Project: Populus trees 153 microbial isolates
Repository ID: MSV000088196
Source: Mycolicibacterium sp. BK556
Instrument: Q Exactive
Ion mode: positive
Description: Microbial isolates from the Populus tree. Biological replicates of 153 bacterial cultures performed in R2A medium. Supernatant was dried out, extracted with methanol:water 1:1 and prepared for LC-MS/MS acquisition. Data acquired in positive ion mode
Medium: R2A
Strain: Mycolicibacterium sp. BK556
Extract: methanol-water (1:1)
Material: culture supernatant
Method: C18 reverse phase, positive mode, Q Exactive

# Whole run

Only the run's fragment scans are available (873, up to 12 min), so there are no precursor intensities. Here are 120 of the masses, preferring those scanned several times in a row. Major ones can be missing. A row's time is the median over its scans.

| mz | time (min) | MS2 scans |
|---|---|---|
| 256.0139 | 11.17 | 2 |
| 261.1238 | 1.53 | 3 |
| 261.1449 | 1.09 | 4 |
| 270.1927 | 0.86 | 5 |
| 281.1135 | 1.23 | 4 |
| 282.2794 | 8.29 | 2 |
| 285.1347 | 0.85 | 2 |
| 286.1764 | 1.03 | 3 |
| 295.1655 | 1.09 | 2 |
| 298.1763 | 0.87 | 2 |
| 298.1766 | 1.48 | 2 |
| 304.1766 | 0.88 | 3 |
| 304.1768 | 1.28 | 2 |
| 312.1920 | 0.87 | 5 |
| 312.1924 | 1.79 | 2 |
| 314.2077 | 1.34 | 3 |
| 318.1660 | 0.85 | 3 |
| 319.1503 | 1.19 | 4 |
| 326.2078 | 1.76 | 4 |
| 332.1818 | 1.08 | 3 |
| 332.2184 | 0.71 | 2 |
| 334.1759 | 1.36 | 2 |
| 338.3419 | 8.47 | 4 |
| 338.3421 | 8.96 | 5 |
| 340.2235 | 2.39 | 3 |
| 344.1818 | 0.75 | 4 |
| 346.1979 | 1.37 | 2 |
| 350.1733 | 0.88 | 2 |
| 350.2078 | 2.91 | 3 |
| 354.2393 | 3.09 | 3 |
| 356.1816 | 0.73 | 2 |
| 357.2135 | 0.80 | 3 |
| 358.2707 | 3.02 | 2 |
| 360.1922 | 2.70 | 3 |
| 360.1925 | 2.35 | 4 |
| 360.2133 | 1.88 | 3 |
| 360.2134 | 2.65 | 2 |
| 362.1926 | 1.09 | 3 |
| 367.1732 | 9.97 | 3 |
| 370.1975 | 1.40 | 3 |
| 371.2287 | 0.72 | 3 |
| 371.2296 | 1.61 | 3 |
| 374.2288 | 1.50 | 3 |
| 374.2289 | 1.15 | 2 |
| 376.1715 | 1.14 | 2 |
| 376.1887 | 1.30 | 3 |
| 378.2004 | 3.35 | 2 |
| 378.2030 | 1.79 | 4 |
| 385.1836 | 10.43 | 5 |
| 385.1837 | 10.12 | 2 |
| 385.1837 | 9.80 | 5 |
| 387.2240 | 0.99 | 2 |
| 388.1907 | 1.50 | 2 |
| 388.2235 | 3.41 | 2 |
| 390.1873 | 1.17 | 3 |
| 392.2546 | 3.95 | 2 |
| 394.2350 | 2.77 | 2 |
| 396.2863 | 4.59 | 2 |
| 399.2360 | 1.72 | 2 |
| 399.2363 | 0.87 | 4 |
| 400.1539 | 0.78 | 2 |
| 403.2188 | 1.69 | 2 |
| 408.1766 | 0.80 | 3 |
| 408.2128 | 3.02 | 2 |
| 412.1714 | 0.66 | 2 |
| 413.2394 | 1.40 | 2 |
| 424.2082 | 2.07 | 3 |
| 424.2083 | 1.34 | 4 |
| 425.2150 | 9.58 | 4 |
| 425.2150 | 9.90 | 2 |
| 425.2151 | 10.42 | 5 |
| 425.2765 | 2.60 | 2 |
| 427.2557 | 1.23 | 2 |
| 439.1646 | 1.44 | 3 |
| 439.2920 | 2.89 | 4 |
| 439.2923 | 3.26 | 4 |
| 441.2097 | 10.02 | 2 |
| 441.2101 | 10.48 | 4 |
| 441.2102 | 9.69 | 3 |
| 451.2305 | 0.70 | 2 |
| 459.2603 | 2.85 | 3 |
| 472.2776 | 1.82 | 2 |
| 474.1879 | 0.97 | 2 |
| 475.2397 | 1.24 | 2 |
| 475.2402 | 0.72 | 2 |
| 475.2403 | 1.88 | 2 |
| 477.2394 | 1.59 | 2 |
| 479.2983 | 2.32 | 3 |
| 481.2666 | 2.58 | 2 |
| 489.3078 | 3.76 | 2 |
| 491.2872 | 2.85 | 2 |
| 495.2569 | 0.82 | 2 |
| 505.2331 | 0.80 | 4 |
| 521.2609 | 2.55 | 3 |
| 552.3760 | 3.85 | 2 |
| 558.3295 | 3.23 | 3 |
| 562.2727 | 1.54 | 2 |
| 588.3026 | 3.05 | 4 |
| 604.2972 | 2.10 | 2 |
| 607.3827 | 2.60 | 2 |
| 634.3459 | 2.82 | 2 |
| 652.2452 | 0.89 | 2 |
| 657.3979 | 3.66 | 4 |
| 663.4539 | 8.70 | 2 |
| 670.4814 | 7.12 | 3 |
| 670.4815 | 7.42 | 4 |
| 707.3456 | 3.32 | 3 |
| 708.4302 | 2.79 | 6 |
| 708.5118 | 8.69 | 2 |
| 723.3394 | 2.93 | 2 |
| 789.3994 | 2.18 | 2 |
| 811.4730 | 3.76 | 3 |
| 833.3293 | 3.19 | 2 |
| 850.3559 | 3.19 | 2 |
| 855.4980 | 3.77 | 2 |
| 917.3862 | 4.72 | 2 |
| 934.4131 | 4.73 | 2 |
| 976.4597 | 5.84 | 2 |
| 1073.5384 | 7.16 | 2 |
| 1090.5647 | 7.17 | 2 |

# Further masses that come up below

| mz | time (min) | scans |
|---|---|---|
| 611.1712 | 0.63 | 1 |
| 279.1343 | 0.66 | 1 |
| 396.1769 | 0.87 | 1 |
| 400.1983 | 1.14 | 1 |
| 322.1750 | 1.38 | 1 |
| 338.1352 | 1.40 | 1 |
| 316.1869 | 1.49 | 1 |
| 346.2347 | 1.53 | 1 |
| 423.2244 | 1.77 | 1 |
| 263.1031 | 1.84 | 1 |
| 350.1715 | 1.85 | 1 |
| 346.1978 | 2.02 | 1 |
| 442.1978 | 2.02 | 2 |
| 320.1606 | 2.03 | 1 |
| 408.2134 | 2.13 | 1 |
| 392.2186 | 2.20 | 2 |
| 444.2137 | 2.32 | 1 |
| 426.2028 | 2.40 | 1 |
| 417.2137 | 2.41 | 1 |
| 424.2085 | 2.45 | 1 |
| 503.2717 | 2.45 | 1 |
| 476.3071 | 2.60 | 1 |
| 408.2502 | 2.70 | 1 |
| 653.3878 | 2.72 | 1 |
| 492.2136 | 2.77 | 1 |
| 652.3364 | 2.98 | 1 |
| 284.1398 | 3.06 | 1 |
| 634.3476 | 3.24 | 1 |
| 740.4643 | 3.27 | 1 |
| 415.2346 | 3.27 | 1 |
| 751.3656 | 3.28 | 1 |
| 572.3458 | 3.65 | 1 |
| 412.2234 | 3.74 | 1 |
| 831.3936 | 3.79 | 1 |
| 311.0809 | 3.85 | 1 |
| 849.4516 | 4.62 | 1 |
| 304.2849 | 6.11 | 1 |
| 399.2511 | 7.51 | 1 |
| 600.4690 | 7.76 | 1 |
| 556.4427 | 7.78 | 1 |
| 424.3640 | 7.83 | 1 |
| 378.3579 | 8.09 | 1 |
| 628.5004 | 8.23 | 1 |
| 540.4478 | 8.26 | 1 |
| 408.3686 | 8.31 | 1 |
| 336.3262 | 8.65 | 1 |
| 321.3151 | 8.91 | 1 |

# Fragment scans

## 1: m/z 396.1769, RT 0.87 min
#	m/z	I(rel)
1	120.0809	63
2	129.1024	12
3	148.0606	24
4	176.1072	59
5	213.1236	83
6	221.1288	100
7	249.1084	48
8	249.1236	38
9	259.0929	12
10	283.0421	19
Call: Tentatively Phe-Thr-Glu, CC(O)C(NC(=O)C(N)Cc1ccccc1)C(=O)NC(CCC(=O)O)C(=O)O or a related isomer (C18H25N3O7, [M+H]+).
Structure candidates for C18H25N3O7 [M+H]+, most likely first:
Phe-Thr-Glu, CC(O)C(NC(=O)C(N)Cc1ccccc1)C(=O)NC(CCC(=O)O)C(=O)O (35%)
not listed (65%)
Peaks:
148.0606 C5H10NO4+
176.1072 C11H14NO+
213.1236 C10H17N2O3+
221.1288 C12H17N2O2+
249.1084 C9H17N2O6+
249.1236 C13H17N2O3+
259.0929 C10H15N2O6+

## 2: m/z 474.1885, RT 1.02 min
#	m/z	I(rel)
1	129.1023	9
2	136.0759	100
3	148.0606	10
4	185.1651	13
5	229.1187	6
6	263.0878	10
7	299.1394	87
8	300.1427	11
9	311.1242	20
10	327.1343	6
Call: Tentatively Tyr-Tyr-Glu, NC(Cc1ccc(O)cc1)C(=O)NC(Cc1ccc(O)cc1)C(=O)NC(CCC(=O)O)C(=O)O or a related isomer (C23H27N3O8, [M+H]+). Class: Polypeptides.
Peaks:
136.0759 C8H10NO+
148.0606 C5H10NO4+
185.1651 C10H21N2O+
229.1187 C10H17N2O4+
263.0878 C9H15N2O7+
299.1394 C17H19N2O3+
311.1242 C14H19N2O6+
327.1343 C18H19N2O4+

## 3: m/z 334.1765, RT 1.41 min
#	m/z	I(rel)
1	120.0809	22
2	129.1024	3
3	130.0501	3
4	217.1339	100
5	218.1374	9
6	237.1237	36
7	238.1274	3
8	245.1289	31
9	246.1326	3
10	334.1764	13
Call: Tentatively Pro-Phe-Ala, CC(NC(=O)C(Cc1ccccc1)NC(=O)C1CCCN1)C(=O)O or a related isomer (C17H23N3O4, [M+H]+). Class: Polypeptides.
Structure candidates for C17H23N3O4 [M+H]+, most likely first:
Pro-Phe-Ala, CC(NC(=O)C(Cc1ccccc1)NC(=O)C1CCCN1)C(=O)O (35%)
not listed (65%)
Peaks:
217.1339 C13H17N2O+
237.1237 C12H17N2O3+
245.1289 C14H17N2O2+
334.1764 C17H24N3O4+ precursor

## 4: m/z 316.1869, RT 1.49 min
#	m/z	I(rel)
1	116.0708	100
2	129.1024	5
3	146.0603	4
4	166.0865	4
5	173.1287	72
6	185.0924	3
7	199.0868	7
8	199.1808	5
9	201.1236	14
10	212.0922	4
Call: Tentatively Leu-Ser-Pro, CC(C)CC(N)C(=O)NC(CO)C(=O)N1CCCC1C(=O)O or a related isomer (C14H25N3O5, [M+H]+). Class: Carboxylic acids and derivatives.
Peaks:
116.0708 C5H10NO2+
146.0603 C9H8NO+
173.1287 C8H17N2O2+
199.0868 C12H11N2O+
199.1808 C11H23N2O+
201.1236 C9H17N2O3+

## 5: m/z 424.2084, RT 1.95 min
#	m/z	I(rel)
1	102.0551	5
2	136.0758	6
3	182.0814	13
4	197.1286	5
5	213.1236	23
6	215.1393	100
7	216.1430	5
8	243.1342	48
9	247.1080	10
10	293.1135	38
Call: Tentatively Ile-Tyr-Glu, CCC(C)C(N)C(=O)NC(Cc1ccc(O)cc1)C(=O)NC(CCC(=O)O)C(=O)O or a related isomer (C20H29N3O7, [M+H]+).
Peaks:
102.0551 C4H8NO2+
136.0758 C8H10NO+
182.0814 C9H12NO3+
197.1286 C10H17N2O2+
213.1236 C10H17N2O3+
215.1393 C10H19N2O3+
243.1342 C11H19N2O4+
247.1080 C13H15N2O3+
293.1135 C14H17N2O5+

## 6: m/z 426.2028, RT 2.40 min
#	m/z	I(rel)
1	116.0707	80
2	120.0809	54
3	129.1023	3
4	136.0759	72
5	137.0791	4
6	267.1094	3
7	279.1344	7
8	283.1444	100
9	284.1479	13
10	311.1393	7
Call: [M+H]+ of C23H27N3O5; probably Phe-Tyr-Pro, NC(Cc1ccccc1)C(=O)NC(Cc1ccc(O)cc1)C(=O)N1CCCC1C(=O)O or a near isomer. Class: Carboxylic acids and derivatives.
Peaks:
116.0707 C5H10NO2+
136.0759 C8H10NO+
279.1344 C14H19N2O4+
283.1444 C17H19N2O2+
311.1393 C18H19N2O3+

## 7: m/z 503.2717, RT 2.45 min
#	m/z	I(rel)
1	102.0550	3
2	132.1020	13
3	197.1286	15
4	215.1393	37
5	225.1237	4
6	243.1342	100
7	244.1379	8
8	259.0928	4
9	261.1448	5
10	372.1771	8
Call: Tentatively CC(C)CC(N)C(=O)NC(CCC(=O)O)C(=O)NC(CCC(=O)O)C(=O)NC(CC(C)C)C(=O)O or a related isomer (C22H38N4O9, [M+H]+). Class: Polypeptides.
Structure candidates for C22H38N4O9 [M+H]+, most likely first:
CC(C)CC(N)C(=O)NC(CCC(=O)O)C(=O)NC(CCC(=O)O)C(=O)NC(CC(C)C)C(=O)O (16%)
not listed (84%)
Peaks:
132.1020 C6H14NO2+
197.1286 C10H17N2O2+
215.1393 C10H19N2O3+
243.1342 C11H19N2O4+
259.0928 C10H15N2O6+
261.1448 C11H21N2O5+
372.1771 C16H26N3O7+

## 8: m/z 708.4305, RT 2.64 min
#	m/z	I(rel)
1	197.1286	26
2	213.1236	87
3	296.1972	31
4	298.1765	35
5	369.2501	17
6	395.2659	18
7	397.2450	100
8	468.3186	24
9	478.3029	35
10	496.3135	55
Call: [M+H]+ of C34H57N7O9; probably CC(C)C(NC(=O)C(NC(=O)C1CCCN1C(=O)C(N)C(C)O)C(C)C)C(=O)NC(C(=O)N1CCCC1C(=O)N1CCCC1C(=O)O)C(C)C or a near isomer. Class: Polypeptides.
Peaks:
197.1286 C10H17N2O2+
213.1236 C10H17N2O3+
296.1972 C15H26N3O3+
298.1765 C14H24N3O4+
496.3135 C24H42N5O6+

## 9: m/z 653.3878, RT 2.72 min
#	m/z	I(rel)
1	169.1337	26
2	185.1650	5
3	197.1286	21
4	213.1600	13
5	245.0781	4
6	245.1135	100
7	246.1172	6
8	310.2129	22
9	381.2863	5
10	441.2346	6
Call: Tentatively CC(C)CC(NC(=O)C(N)C(C)C)C(=O)N1CCCC1C(=O)NC(C(=O)N1CCCC1C(=O)NC(CCC(=O)O)C(=O)O)C(C)C or a related isomer (C31H52N6O9, [M+H]+).
Peaks:
169.1337 C9H17N2O+
185.1650 C10H21N2O+
197.1286 C10H17N2O2+
213.1600 C11H21N2O2+
245.0781 C10H9N6O2+
245.1135 C10H17N2O5+
310.2129 C16H28N3O3+
441.2346 C20H33N4O7+

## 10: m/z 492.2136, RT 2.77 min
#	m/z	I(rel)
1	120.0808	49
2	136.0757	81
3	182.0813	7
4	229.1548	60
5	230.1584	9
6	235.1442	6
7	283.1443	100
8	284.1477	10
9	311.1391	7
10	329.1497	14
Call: Tentatively Tyr-Phe-Tyr, NC(Cc1ccc(O)cc1)C(=O)NC(Cc1ccccc1)C(=O)NC(Cc1ccc(O)cc1)C(=O)O or a related isomer (C27H29N3O6, [M+H]+). Class: Polypeptides.
Structure candidates for C27H29N3O6 [M+H]+, most likely first:
Tyr-Phe-Tyr, NC(Cc1ccc(O)cc1)C(=O)NC(Cc1ccccc1)C(=O)NC(Cc1ccc(O)cc1)C(=O)O (27%)
Phe-Tyr-Tyr, NC(Cc1ccccc1)C(=O)NC(Cc1ccc(O)cc1)C(=O)NC(Cc1ccc(O)cc1)C(=O)O (9%)
not listed (64%)
Peaks:
136.0757 C8H10NO+
182.0813 C9H12NO3+
229.1548 C11H21N2O3+
235.1442 C13H19N2O2+
283.1443 C17H19N2O2+
311.1391 C18H19N2O3+
329.1497 C18H21N2O4+

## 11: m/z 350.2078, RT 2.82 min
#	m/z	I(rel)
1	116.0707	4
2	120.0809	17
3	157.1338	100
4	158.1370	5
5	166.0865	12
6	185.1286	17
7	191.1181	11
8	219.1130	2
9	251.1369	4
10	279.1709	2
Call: Tentatively Ala-Leu-Phe, CC(C)CC(NC(=O)C(C)N)C(=O)NC(Cc1ccccc1)C(=O)O or a related isomer (C18H27N3O4, [M+H]+). Class: Polypeptides.
Peaks:
157.1338 C8H17N2O+
166.0865 C9H12NO2+
185.1286 C9H17N2O2+
191.1181 C11H15N2O+

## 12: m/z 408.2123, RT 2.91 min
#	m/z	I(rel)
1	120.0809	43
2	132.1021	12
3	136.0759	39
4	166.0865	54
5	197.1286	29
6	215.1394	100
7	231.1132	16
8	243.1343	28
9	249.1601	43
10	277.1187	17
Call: Tentatively Glu-Leu-Phe, CC(C)CC(NC(=O)C(N)CCC(=O)O)C(=O)NC(Cc1ccccc1)C(=O)O or a related isomer (C20H29N3O6, [M+H]+). Class: Polypeptides.
Structure candidates for C20H29N3O6 [M+H]+, most likely first:
Glu-Leu-Phe, CC(C)CC(NC(=O)C(N)CCC(=O)O)C(=O)NC(Cc1ccccc1)C(=O)O (27%)
not listed (73%)
Peaks:
132.1021 C6H14NO2+
136.0759 C8H10NO+
166.0865 C9H12NO2+
197.1286 C10H17N2O2+
215.1394 C10H19N2O3+
231.1132 C13H15N2O2+
243.1343 C11H19N2O4+
249.1601 C14H21N2O2+
277.1187 C14H17N2O4+

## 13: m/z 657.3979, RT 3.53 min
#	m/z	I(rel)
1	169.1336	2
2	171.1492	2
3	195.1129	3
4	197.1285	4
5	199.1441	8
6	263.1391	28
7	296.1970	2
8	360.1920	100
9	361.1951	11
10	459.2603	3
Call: [M+H]+ of C34H52N6O7; probably CC(C)C(N)C(=O)NC(C(=O)NC(C(=O)N1CCCC1C(=O)N1CCCC1C(=O)NC(Cc1ccccc1)C(=O)O)C(C)C)C(C)C or a near isomer. Class: Polypeptides.
Peaks:
197.1285 C10H17N2O2+
199.1441 C10H19N2O2+
263.1391 C14H19N2O3+
360.1920 C19H26N3O4+

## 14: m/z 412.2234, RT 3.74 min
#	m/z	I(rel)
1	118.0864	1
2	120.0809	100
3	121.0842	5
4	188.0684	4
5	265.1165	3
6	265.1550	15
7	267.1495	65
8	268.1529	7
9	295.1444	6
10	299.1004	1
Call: [M+H]+ of C23H29N3O4; probably Phe-Phe-Val, CC(C)C(NC(=O)C(Cc1ccccc1)NC(=O)C(N)Cc1ccccc1)C(=O)O or a near isomer.
Peaks:
265.1550 C14H21N2O3+
267.1495 C17H19N2O+
295.1444 C18H19N2O2+

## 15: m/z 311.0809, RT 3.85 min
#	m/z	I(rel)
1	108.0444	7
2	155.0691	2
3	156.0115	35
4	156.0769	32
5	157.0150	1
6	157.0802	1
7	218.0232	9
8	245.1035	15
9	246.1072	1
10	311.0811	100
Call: Level 2: Sulfadimethoxine | C12H14N4O4S | [M+H]+ | c1cc(S(=O)(=O)Nc2cc(OC)nc(OC)n2)ccc1N.
Peaks:
108.0444 C6H6NO+
156.0115 C6H6NO2S+ (piece *S(=O)(=O)c1ccc(N)cc1)
156.0769 C6H10N3O2+ (piece *Nc1cc(OC)nc(OC)n1)
218.0232 C6H8N3O4S+ (piece *S(=O)(=O)Nc1cc(OC)nc(OC)n1)
245.1035 C12H13N4O2+
311.0811 C12H15N4O4S+ precursor

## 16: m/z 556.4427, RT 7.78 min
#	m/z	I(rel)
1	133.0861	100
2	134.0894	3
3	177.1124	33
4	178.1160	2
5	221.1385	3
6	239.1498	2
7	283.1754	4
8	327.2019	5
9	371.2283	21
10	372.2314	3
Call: Tentatively Octaethylene glycol monododecyl ether, CCCCCCCCCCCCOCCOCCOCCOCCOCCOCCOCCOCCO or a related isomer (C28H58O9, [M+NH4]+). Class: Organooxygen compounds.
Peaks:
133.0861 C6H13O3+
177.1124 C8H17O4+
283.1754 C12H27O7+
327.2019 C14H31O8+
371.2283 C16H35O9+

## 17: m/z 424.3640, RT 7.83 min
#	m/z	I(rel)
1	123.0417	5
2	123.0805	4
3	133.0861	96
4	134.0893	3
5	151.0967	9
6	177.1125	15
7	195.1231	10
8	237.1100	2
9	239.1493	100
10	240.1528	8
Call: [M+NH4]+ of C22H46O6; probably Laureth-5, CCCCCCCCCCCCOCCOCCOCCOCCOCCO or a near isomer.
Structure candidates for C22H46O6 [M+NH4]+, most likely first:
Laureth-5, CCCCCCCCCCCCOCCOCCOCCOCCOCCO (44%)
CCCCCCCCCCC(C)OCCOCCOCCOCCOCCO (17%)
CCCCCCCCCC(CC)OCCOCCOCCOCCOCCO (4%)
CCCCCCCC(CCCC)OCCOCCOCCOCCOCCO (3%)
not listed (32%)
Peaks:
151.0967 C6H15O4+
195.1231 C8H19O5+
239.1493 C10H23O6+

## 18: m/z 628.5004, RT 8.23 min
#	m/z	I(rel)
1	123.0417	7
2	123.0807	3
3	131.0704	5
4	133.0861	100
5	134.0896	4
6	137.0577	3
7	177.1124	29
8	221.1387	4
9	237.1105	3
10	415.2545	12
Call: Tentatively CCCCCCCCCCCCCCOCCOCCOCCOCCOCCOCCOCCOCCOCCO or a related isomer (C32H66O10, [M+NH4]+).
Peaks:
131.0704 C6H11O3+
133.0861 C6H13O3+
177.1124 C8H17O4+
415.2545 C18H39O10+

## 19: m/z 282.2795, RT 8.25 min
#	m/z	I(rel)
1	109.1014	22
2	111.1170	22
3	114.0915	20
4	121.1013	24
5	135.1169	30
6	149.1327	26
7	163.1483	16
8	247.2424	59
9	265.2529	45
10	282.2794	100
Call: A weak lead: FA 18:1 amide, C18H35NO, [M+H]+.
Peaks:
109.1014 C8H13+
111.1170 C8H15+
114.0915 C6H12NO+
121.1013 C9H13+
135.1169 C10H15+
149.1327 C11H17+
247.2424 C18H31+
265.2529 C18H33O+
282.2794 C18H36NO+ precursor

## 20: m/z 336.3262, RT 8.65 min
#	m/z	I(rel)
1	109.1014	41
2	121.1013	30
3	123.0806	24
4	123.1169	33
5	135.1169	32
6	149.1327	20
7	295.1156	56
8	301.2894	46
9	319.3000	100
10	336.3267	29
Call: A weak lead: FA 22:2 amide, C22H41NO, [M+H]+.
Peaks:
109.1014 C8H13+
121.1013 C9H13+
123.0806 C8H11O+
123.1169 C9H15+
135.1169 C10H15+
149.1327 C11H17+
301.2894 C22H37+
319.3000 C22H39O+
336.3267 C22H42NO+ precursor

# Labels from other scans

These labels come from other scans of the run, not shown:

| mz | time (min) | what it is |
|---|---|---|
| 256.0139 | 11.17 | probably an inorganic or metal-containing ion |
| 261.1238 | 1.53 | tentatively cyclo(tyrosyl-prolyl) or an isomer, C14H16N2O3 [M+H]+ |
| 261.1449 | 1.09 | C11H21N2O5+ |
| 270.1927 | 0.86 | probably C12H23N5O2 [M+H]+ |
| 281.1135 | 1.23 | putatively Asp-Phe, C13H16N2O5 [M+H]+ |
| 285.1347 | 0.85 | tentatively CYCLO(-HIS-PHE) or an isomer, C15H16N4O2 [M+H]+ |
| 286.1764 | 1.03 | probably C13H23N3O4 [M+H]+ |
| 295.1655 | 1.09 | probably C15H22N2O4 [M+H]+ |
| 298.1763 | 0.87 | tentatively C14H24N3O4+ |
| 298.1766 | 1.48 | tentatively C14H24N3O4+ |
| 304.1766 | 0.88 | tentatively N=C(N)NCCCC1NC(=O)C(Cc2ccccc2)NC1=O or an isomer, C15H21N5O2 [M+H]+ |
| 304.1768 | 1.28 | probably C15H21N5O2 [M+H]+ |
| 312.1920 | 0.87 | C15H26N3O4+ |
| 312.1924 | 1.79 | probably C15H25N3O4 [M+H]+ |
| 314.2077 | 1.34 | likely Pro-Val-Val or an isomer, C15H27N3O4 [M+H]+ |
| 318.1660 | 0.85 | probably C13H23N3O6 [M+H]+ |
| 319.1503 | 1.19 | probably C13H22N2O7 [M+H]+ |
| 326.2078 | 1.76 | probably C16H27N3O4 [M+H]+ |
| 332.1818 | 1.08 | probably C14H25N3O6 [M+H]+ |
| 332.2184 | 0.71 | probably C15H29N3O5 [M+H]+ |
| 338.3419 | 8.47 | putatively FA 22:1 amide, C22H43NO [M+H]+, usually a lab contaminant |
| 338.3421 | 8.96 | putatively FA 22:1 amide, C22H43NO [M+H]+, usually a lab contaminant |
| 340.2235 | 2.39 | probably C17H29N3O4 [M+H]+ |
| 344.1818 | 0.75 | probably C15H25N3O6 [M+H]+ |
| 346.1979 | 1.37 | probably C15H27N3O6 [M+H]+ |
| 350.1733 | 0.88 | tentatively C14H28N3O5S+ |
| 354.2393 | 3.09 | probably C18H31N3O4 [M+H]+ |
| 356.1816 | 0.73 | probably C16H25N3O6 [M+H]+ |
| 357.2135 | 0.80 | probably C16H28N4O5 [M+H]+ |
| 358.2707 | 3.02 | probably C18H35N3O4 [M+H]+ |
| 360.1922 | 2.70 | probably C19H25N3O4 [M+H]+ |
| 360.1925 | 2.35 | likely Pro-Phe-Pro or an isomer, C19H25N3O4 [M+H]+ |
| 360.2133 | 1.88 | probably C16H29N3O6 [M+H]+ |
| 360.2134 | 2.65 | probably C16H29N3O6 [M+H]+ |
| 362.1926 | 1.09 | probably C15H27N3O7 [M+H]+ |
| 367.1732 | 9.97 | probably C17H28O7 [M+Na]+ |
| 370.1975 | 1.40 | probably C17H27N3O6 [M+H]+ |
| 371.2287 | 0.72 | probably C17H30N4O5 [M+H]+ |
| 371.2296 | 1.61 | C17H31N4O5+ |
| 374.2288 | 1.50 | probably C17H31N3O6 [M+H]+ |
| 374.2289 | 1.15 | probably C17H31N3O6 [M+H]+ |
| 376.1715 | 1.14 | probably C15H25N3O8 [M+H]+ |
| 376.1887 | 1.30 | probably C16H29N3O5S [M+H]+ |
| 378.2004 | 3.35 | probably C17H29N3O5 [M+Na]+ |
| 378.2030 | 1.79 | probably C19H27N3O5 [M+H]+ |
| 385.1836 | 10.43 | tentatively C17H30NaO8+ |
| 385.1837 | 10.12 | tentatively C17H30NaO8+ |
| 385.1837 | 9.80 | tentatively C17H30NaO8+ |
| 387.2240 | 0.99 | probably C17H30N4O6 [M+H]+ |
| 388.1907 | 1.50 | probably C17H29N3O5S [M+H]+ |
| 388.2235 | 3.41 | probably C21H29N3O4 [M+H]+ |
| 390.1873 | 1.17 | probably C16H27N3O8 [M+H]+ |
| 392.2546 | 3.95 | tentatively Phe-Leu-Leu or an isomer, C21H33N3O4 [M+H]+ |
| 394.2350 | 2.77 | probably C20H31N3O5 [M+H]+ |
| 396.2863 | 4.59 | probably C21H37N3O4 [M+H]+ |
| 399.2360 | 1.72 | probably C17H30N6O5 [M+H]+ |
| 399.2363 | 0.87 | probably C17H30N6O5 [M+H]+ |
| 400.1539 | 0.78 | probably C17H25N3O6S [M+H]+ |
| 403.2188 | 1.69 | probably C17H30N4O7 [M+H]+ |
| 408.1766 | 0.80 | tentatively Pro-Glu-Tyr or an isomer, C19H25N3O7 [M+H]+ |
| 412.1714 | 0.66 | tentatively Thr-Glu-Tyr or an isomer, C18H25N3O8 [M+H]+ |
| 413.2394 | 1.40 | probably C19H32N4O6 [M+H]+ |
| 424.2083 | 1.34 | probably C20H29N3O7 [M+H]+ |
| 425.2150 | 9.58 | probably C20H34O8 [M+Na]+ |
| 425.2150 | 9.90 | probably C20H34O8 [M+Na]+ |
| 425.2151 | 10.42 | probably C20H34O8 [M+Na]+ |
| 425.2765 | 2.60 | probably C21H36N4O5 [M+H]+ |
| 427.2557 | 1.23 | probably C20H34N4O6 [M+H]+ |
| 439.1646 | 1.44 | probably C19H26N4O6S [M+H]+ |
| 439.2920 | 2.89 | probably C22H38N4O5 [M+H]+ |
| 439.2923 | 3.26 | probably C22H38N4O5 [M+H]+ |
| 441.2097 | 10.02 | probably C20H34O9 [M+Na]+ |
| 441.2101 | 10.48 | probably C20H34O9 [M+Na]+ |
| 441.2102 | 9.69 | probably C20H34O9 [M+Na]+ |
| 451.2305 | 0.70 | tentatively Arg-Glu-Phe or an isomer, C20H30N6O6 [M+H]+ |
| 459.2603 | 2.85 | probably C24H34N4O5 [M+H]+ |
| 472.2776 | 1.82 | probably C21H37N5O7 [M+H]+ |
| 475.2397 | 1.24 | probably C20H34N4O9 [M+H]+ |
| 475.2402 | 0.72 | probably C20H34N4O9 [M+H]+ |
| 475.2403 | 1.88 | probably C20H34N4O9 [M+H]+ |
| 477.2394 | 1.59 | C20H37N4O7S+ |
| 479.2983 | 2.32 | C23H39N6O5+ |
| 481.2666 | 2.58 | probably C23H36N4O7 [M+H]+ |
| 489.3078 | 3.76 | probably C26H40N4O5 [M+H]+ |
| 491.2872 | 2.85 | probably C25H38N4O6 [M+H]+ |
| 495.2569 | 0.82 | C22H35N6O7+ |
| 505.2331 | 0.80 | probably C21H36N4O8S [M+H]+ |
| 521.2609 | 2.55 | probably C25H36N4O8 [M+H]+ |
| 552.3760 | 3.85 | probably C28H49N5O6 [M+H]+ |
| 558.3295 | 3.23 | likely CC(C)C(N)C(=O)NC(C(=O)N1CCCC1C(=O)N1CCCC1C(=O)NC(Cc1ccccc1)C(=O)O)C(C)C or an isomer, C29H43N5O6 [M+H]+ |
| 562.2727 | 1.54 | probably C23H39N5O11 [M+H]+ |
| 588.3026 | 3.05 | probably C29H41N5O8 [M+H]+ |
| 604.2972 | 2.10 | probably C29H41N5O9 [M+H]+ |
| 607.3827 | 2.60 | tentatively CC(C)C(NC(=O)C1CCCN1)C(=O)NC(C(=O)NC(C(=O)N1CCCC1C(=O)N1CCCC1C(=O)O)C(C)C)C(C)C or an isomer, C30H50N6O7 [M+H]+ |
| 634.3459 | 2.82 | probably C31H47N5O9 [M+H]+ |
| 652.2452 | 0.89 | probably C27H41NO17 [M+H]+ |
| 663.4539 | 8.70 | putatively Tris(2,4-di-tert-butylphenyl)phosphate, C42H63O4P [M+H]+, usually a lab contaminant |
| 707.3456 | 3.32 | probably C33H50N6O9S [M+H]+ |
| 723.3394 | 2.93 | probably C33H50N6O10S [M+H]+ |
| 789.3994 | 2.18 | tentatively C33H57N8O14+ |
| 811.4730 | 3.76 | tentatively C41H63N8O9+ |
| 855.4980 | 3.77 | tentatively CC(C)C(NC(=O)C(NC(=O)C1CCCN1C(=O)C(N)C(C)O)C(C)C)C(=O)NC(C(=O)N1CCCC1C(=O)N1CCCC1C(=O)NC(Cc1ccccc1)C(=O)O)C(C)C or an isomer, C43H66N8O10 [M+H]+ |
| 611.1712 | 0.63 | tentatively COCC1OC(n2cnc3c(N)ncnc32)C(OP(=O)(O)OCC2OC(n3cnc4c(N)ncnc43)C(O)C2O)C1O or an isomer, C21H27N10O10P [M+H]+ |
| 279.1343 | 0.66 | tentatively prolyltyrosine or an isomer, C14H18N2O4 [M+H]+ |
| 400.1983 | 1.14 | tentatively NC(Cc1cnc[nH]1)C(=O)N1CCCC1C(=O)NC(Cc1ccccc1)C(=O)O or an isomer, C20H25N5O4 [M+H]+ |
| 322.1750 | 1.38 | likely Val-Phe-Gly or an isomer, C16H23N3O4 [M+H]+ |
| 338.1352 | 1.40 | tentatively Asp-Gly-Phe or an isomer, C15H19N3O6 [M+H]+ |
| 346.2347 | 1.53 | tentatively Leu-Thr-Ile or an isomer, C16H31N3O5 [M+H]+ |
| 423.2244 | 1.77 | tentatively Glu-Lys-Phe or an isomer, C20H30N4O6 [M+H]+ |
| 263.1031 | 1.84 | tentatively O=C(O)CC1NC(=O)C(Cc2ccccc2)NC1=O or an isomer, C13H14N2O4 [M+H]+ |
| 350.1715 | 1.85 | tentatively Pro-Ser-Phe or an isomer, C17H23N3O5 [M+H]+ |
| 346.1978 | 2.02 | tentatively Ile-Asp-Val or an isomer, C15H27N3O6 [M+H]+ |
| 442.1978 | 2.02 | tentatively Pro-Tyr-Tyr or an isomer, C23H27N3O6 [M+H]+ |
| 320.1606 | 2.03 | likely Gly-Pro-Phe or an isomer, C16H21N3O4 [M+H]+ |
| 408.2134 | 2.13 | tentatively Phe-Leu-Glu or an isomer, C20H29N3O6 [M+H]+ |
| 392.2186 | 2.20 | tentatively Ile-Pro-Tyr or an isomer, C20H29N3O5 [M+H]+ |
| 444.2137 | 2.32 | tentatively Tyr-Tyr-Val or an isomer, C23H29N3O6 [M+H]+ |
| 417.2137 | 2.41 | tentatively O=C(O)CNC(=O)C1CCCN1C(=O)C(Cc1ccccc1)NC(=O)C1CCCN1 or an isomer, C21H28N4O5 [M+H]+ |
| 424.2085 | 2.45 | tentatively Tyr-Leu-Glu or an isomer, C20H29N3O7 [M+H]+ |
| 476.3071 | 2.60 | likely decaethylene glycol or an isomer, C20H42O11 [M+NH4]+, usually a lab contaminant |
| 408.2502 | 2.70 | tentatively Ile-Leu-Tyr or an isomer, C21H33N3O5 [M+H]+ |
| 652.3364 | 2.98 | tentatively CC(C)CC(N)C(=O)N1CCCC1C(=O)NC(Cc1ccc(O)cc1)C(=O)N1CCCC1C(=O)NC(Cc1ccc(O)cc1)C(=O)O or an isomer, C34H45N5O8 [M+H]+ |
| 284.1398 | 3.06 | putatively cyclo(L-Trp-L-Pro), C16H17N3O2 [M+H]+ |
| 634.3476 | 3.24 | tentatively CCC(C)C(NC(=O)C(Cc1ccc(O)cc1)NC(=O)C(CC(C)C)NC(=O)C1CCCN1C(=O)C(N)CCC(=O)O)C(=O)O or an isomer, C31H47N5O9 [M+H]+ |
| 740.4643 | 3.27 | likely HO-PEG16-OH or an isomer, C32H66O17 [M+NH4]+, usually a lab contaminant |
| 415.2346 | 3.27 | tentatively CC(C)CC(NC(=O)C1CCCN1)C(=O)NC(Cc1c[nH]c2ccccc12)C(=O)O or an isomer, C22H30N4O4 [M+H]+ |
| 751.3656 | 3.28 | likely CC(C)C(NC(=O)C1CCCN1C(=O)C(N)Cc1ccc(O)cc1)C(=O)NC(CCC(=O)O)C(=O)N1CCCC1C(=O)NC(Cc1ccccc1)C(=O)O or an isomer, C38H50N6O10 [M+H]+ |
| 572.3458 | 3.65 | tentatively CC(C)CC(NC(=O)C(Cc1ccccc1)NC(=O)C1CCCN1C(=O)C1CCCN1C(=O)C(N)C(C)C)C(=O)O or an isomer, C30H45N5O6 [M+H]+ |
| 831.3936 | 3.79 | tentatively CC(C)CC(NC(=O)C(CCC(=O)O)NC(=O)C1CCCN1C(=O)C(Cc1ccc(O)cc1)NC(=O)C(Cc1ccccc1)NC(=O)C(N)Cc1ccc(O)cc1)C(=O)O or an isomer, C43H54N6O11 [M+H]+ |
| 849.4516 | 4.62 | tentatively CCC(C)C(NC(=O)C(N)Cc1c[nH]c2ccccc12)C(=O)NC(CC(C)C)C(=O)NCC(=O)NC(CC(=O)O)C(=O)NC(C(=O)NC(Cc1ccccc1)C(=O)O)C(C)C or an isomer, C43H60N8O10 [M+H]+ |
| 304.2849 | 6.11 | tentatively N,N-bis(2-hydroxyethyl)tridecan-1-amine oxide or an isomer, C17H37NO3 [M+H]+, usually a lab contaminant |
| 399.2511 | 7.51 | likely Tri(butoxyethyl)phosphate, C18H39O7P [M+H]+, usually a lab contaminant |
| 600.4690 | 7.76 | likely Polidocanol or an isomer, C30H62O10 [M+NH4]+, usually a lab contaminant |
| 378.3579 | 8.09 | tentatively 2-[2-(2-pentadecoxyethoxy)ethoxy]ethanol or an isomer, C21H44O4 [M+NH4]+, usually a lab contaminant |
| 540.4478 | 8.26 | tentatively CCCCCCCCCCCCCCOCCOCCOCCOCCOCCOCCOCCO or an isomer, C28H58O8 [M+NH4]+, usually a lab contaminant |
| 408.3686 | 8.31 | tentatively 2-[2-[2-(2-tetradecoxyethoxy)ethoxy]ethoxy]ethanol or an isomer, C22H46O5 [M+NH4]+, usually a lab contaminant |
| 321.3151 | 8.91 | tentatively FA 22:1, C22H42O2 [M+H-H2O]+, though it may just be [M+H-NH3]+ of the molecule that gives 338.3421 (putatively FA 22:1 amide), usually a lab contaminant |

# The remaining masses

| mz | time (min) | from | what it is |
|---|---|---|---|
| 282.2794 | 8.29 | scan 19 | tentatively FA 18:1 amide, C18H35NO [M+H]+, usually a lab contaminant |
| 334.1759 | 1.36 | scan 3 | tentatively Pro-Phe-Ala or an isomer, C17H23N3O4 [M+H]+ |
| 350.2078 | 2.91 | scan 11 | tentatively Ala-Leu-Phe or an isomer, C18H27N3O4 [M+H]+ |
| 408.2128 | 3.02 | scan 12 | tentatively Glu-Leu-Phe or an isomer, C20H29N3O6 [M+H]+ |
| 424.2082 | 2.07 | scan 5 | tentatively Ile-Tyr-Glu or an isomer, C20H29N3O7 [M+H]+ |
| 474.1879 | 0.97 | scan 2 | tentatively Tyr-Tyr-Glu or an isomer, C23H27N3O8 [M+H]+ |
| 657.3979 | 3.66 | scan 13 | likely CC(C)C(N)C(=O)NC(C(=O)NC(C(=O)N1CCCC1C(=O)N1CCCC1C(=O)NC(Cc1ccccc1)C(=O)O)C(C)C)C(C)C or an isomer, C34H52N6O7 [M+H]+ |
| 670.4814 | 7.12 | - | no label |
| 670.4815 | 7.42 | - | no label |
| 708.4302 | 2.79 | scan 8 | likely CC(C)C(NC(=O)C(NC(=O)C1CCCN1C(=O)C(N)C(C)O)C(C)C)C(=O)NC(C(=O)N1CCCC1C(=O)N1CCCC1C(=O)O)C(C)C or an isomer, C34H57N7O9 [M+H]+ |
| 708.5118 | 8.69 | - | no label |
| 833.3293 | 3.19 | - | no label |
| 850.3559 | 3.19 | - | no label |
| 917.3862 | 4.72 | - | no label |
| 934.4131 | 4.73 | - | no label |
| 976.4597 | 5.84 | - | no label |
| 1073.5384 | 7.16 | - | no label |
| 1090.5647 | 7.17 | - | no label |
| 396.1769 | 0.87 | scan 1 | tentatively Phe-Thr-Glu or an isomer, C18H25N3O7 [M+H]+ |
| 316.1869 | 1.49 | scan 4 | tentatively Leu-Ser-Pro or an isomer, C14H25N3O5 [M+H]+ |
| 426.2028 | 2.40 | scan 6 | likely Phe-Tyr-Pro or an isomer, C23H27N3O5 [M+H]+ |
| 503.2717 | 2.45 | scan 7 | tentatively CC(C)CC(N)C(=O)NC(CCC(=O)O)C(=O)NC(CCC(=O)O)C(=O)NC(CC(C)C)C(=O)O or an isomer, C22H38N4O9 [M+H]+ |
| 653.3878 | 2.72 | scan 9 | tentatively CC(C)CC(NC(=O)C(N)C(C)C)C(=O)N1CCCC1C(=O)NC(C(=O)N1CCCC1C(=O)NC(CCC(=O)O)C(=O)O)C(C)C or an isomer, C31H52N6O9 [M+H]+ |
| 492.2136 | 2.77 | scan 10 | tentatively Tyr-Phe-Tyr or an isomer, C27H29N3O6 [M+H]+ |
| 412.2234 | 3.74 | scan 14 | likely Phe-Phe-Val or an isomer, C23H29N3O4 [M+H]+ |
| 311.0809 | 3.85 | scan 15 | putatively Sulfadimethoxine, C12H14N4O4S [M+H]+, often an added standard |
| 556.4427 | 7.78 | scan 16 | tentatively Octaethylene glycol monododecyl ether or an isomer, C28H58O9 [M+NH4]+, usually a lab contaminant |
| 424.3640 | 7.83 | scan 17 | likely Laureth-5 or an isomer, C22H46O6 [M+NH4]+, usually a lab contaminant |
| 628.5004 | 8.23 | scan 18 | tentatively CCCCCCCCCCCCCCOCCOCCOCCOCCOCCOCCOCCOCCOCCO or an isomer, C32H66O10 [M+NH4]+, usually a lab contaminant |
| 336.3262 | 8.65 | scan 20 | tentatively FA 22:2 amide, C22H41NO [M+H]+, usually a lab contaminant |

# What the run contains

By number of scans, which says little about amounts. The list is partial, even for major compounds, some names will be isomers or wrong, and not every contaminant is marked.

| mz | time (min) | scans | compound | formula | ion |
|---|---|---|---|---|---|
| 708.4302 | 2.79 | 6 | likely CC(C)C(NC(=O)C(NC(=O)C1CCCN1C(=O)C(N)C(C)O)C(C)C)C(=O)NC(C(=O)N1CCCC1C(=O)N1CCCC1C(=O)O)C(C)C or an isomer | C34H57N7O9 | [M+H]+ |
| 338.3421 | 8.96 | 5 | putatively FA 22:1 amide, usually a lab contaminant | C22H43NO | [M+H]+ |
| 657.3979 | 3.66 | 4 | likely CC(C)C(N)C(=O)NC(C(=O)NC(C(=O)N1CCCC1C(=O)N1CCCC1C(=O)NC(Cc1ccccc1)C(=O)O)C(C)C)C(C)C or an isomer | C34H52N6O7 | [M+H]+ |
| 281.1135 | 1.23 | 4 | putatively Asp-Phe | C13H16N2O5 | [M+H]+ |
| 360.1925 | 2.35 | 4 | likely Pro-Phe-Pro or an isomer | C19H25N3O4 | [M+H]+ |
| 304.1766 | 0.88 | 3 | tentatively N=C(N)NCCCC1NC(=O)C(Cc2ccccc2)NC1=O or an isomer | C15H21N5O2 | [M+H]+ |
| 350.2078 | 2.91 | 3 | tentatively Ala-Leu-Phe or an isomer | C18H27N3O4 | [M+H]+ |
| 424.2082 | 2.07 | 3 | tentatively Ile-Tyr-Glu or an isomer | C20H29N3O7 | [M+H]+ |
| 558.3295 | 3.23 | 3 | likely CC(C)C(N)C(=O)NC(C(=O)N1CCCC1C(=O)N1CCCC1C(=O)NC(Cc1ccccc1)C(=O)O)C(C)C or an isomer | C29H43N5O6 | [M+H]+ |
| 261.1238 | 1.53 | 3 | tentatively cyclo(tyrosyl-prolyl) or an isomer | C14H16N2O3 | [M+H]+ |
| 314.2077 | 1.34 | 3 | likely Pro-Val-Val or an isomer | C15H27N3O4 | [M+H]+ |
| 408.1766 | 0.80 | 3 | tentatively Pro-Glu-Tyr or an isomer | C19H25N3O7 | [M+H]+ |
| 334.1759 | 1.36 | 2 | tentatively Pro-Phe-Ala or an isomer | C17H23N3O4 | [M+H]+ |
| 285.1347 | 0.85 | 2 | tentatively CYCLO(-HIS-PHE) or an isomer | C15H16N4O2 | [M+H]+ |
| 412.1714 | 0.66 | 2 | tentatively Thr-Glu-Tyr or an isomer | C18H25N3O8 | [M+H]+ |
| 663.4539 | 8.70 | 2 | putatively Tris(2,4-di-tert-butylphenyl)phosphate, usually a lab contaminant | C42H63O4P | [M+H]+ |
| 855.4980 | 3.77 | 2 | tentatively CC(C)C(NC(=O)C(NC(=O)C1CCCN1C(=O)C(N)C(C)O)C(C)C)C(=O)NC(C(=O)N1CCCC1C(=O)N1CCCC1C(=O)NC(Cc1ccccc1)C(=O)O)C(C)C or an isomer | C43H66N8O10 | [M+H]+ |
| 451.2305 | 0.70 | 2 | tentatively Arg-Glu-Phe or an isomer | C20H30N6O6 | [M+H]+ |
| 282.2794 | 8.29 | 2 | tentatively FA 18:1 amide, usually a lab contaminant | C18H35NO | [M+H]+ |
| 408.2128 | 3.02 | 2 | tentatively Glu-Leu-Phe or an isomer | C20H29N3O6 | [M+H]+ |
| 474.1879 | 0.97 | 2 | tentatively Tyr-Tyr-Glu or an isomer | C23H27N3O8 | [M+H]+ |
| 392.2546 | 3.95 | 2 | tentatively Phe-Leu-Leu or an isomer | C21H33N3O4 | [M+H]+ |
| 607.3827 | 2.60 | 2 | tentatively CC(C)C(NC(=O)C1CCCN1)C(=O)NC(C(=O)NC(C(=O)N1CCCC1C(=O)N1CCCC1C(=O)O)C(C)C)C(C)C or an isomer | C30H50N6O7 | [M+H]+ |
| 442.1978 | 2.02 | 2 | tentatively Pro-Tyr-Tyr or an isomer | C23H27N3O6 | [M+H]+ |
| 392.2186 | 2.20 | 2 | tentatively Ile-Pro-Tyr or an isomer | C20H29N3O5 | [M+H]+ |
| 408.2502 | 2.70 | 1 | tentatively Ile-Leu-Tyr or an isomer | C21H33N3O5 | [M+H]+ |
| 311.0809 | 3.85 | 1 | putatively Sulfadimethoxine, often an added standard | C12H14N4O4S | [M+H]+ |
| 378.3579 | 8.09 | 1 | tentatively 2-[2-(2-pentadecoxyethoxy)ethoxy]ethanol or an isomer, usually a lab contaminant | C21H44O4 | [M+NH4]+ |
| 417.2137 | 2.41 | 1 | tentatively O=C(O)CNC(=O)C1CCCN1C(=O)C(Cc1ccccc1)NC(=O)C1CCCN1 or an isomer | C21H28N4O5 | [M+H]+ |
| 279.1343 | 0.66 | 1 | tentatively prolyltyrosine or an isomer | C14H18N2O4 | [M+H]+ |
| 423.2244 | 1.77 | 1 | tentatively Glu-Lys-Phe or an isomer | C20H30N4O6 | [M+H]+ |
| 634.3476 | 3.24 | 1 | tentatively CCC(C)C(NC(=O)C(Cc1ccc(O)cc1)NC(=O)C(CC(C)C)NC(=O)C1CCCN1C(=O)C(N)CCC(=O)O)C(=O)O or an isomer | C31H47N5O9 | [M+H]+ |
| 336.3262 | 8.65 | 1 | tentatively FA 22:2 amide, usually a lab contaminant | C22H41NO | [M+H]+ |
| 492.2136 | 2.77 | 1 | tentatively Tyr-Phe-Tyr or an isomer | C27H29N3O6 | [M+H]+ |
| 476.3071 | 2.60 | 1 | likely decaethylene glycol or an isomer, usually a lab contaminant | C20H42O11 | [M+NH4]+ |
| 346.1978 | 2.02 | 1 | tentatively Ile-Asp-Val or an isomer | C15H27N3O6 | [M+H]+ |
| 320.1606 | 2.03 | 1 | likely Gly-Pro-Phe or an isomer | C16H21N3O4 | [M+H]+ |
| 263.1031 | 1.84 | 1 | tentatively O=C(O)CC1NC(=O)C(Cc2ccccc2)NC1=O or an isomer | C13H14N2O4 | [M+H]+ |
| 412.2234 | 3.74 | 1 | likely Phe-Phe-Val or an isomer | C23H29N3O4 | [M+H]+ |
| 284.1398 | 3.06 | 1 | putatively cyclo(L-Trp-L-Pro) | C16H17N3O2 | [M+H]+ |
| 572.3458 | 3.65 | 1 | tentatively CC(C)CC(NC(=O)C(Cc1ccccc1)NC(=O)C1CCCN1C(=O)C1CCCN1C(=O)C(N)C(C)C)C(=O)O or an isomer | C30H45N5O6 | [M+H]+ |
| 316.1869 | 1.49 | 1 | tentatively Leu-Ser-Pro or an isomer | C14H25N3O5 | [M+H]+ |
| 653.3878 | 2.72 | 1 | tentatively CC(C)CC(NC(=O)C(N)C(C)C)C(=O)N1CCCC1C(=O)NC(C(=O)N1CCCC1C(=O)NC(CCC(=O)O)C(=O)O)C(C)C or an isomer | C31H52N6O9 | [M+H]+ |
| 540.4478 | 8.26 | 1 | tentatively CCCCCCCCCCCCCCOCCOCCOCCOCCOCCOCCOCCO or an isomer, usually a lab contaminant | C28H58O8 | [M+NH4]+ |
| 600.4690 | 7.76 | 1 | likely Polidocanol or an isomer, usually a lab contaminant | C30H62O10 | [M+NH4]+ |
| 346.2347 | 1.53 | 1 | tentatively Leu-Thr-Ile or an isomer | C16H31N3O5 | [M+H]+ |
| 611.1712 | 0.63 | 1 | tentatively COCC1OC(n2cnc3c(N)ncnc32)C(OP(=O)(O)OCC2OC(n3cnc4c(N)ncnc43)C(O)C2O)C1O or an isomer | C21H27N10O10P | [M+H]+ |
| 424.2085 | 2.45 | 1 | tentatively Tyr-Leu-Glu or an isomer | C20H29N3O7 | [M+H]+ |
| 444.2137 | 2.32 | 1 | tentatively Tyr-Tyr-Val or an isomer | C23H29N3O6 | [M+H]+ |
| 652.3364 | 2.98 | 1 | tentatively CC(C)CC(N)C(=O)N1CCCC1C(=O)NC(Cc1ccc(O)cc1)C(=O)N1CCCC1C(=O)NC(Cc1ccc(O)cc1)C(=O)O or an isomer | C34H45N5O8 | [M+H]+ |
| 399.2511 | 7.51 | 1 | likely Tri(butoxyethyl)phosphate, usually a lab contaminant | C18H39O7P | [M+H]+ |
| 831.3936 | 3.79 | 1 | tentatively CC(C)CC(NC(=O)C(CCC(=O)O)NC(=O)C1CCCN1C(=O)C(Cc1ccc(O)cc1)NC(=O)C(Cc1ccccc1)NC(=O)C(N)Cc1ccc(O)cc1)C(=O)O or an isomer | C43H54N6O11 | [M+H]+ |
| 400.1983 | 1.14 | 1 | tentatively NC(Cc1cnc[nH]1)C(=O)N1CCCC1C(=O)NC(Cc1ccccc1)C(=O)O or an isomer | C20H25N5O4 | [M+H]+ |
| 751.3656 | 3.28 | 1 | likely CC(C)C(NC(=O)C1CCCN1C(=O)C(N)Cc1ccc(O)cc1)C(=O)NC(CCC(=O)O)C(=O)N1CCCC1C(=O)NC(Cc1ccccc1)C(=O)O or an isomer | C38H50N6O10 | [M+H]+ |
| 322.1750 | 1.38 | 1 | likely Val-Phe-Gly or an isomer | C16H23N3O4 | [M+H]+ |
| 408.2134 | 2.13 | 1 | tentatively Phe-Leu-Glu or an isomer | C20H29N3O6 | [M+H]+ |
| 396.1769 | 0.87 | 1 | tentatively Phe-Thr-Glu or an isomer | C18H25N3O7 | [M+H]+ |
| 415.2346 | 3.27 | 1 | tentatively CC(C)CC(NC(=O)C1CCCN1)C(=O)NC(Cc1c[nH]c2ccccc12)C(=O)O or an isomer | C22H30N4O4 | [M+H]+ |
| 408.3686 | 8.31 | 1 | tentatively 2-[2-[2-(2-tetradecoxyethoxy)ethoxy]ethoxy]ethanol or an isomer, usually a lab contaminant | C22H46O5 | [M+NH4]+ |
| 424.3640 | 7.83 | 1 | likely Laureth-5 or an isomer, usually a lab contaminant | C22H46O6 | [M+NH4]+ |
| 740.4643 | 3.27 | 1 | likely HO-PEG16-OH or an isomer, usually a lab contaminant | C32H66O17 | [M+NH4]+ |
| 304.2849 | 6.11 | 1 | tentatively N,N-bis(2-hydroxyethyl)tridecan-1-amine oxide or an isomer, usually a lab contaminant | C17H37NO3 | [M+H]+ |
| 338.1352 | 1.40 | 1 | tentatively Asp-Gly-Phe or an isomer | C15H19N3O6 | [M+H]+ |
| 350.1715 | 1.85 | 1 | tentatively Pro-Ser-Phe or an isomer | C17H23N3O5 | [M+H]+ |
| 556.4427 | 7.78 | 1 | tentatively Octaethylene glycol monododecyl ether or an isomer, usually a lab contaminant | C28H58O9 | [M+NH4]+ |
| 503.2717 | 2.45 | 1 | tentatively CC(C)CC(N)C(=O)NC(CCC(=O)O)C(=O)NC(CCC(=O)O)C(=O)NC(CC(C)C)C(=O)O or an isomer | C22H38N4O9 | [M+H]+ |
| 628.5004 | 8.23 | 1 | tentatively CCCCCCCCCCCCCCOCCOCCOCCOCCOCCOCCOCCOCCOCCO or an isomer, usually a lab contaminant | C32H66O10 | [M+NH4]+ |
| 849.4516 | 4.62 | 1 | tentatively CCC(C)C(NC(=O)C(N)Cc1c[nH]c2ccccc12)C(=O)NC(CC(C)C)C(=O)NCC(=O)NC(CC(=O)O)C(=O)NC(C(=O)NC(Cc1ccccc1)C(=O)O)C(C)C or an isomer | C43H60N8O10 | [M+H]+ |
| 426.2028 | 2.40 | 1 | likely Phe-Tyr-Pro or an isomer | C23H27N3O5 | [M+H]+ |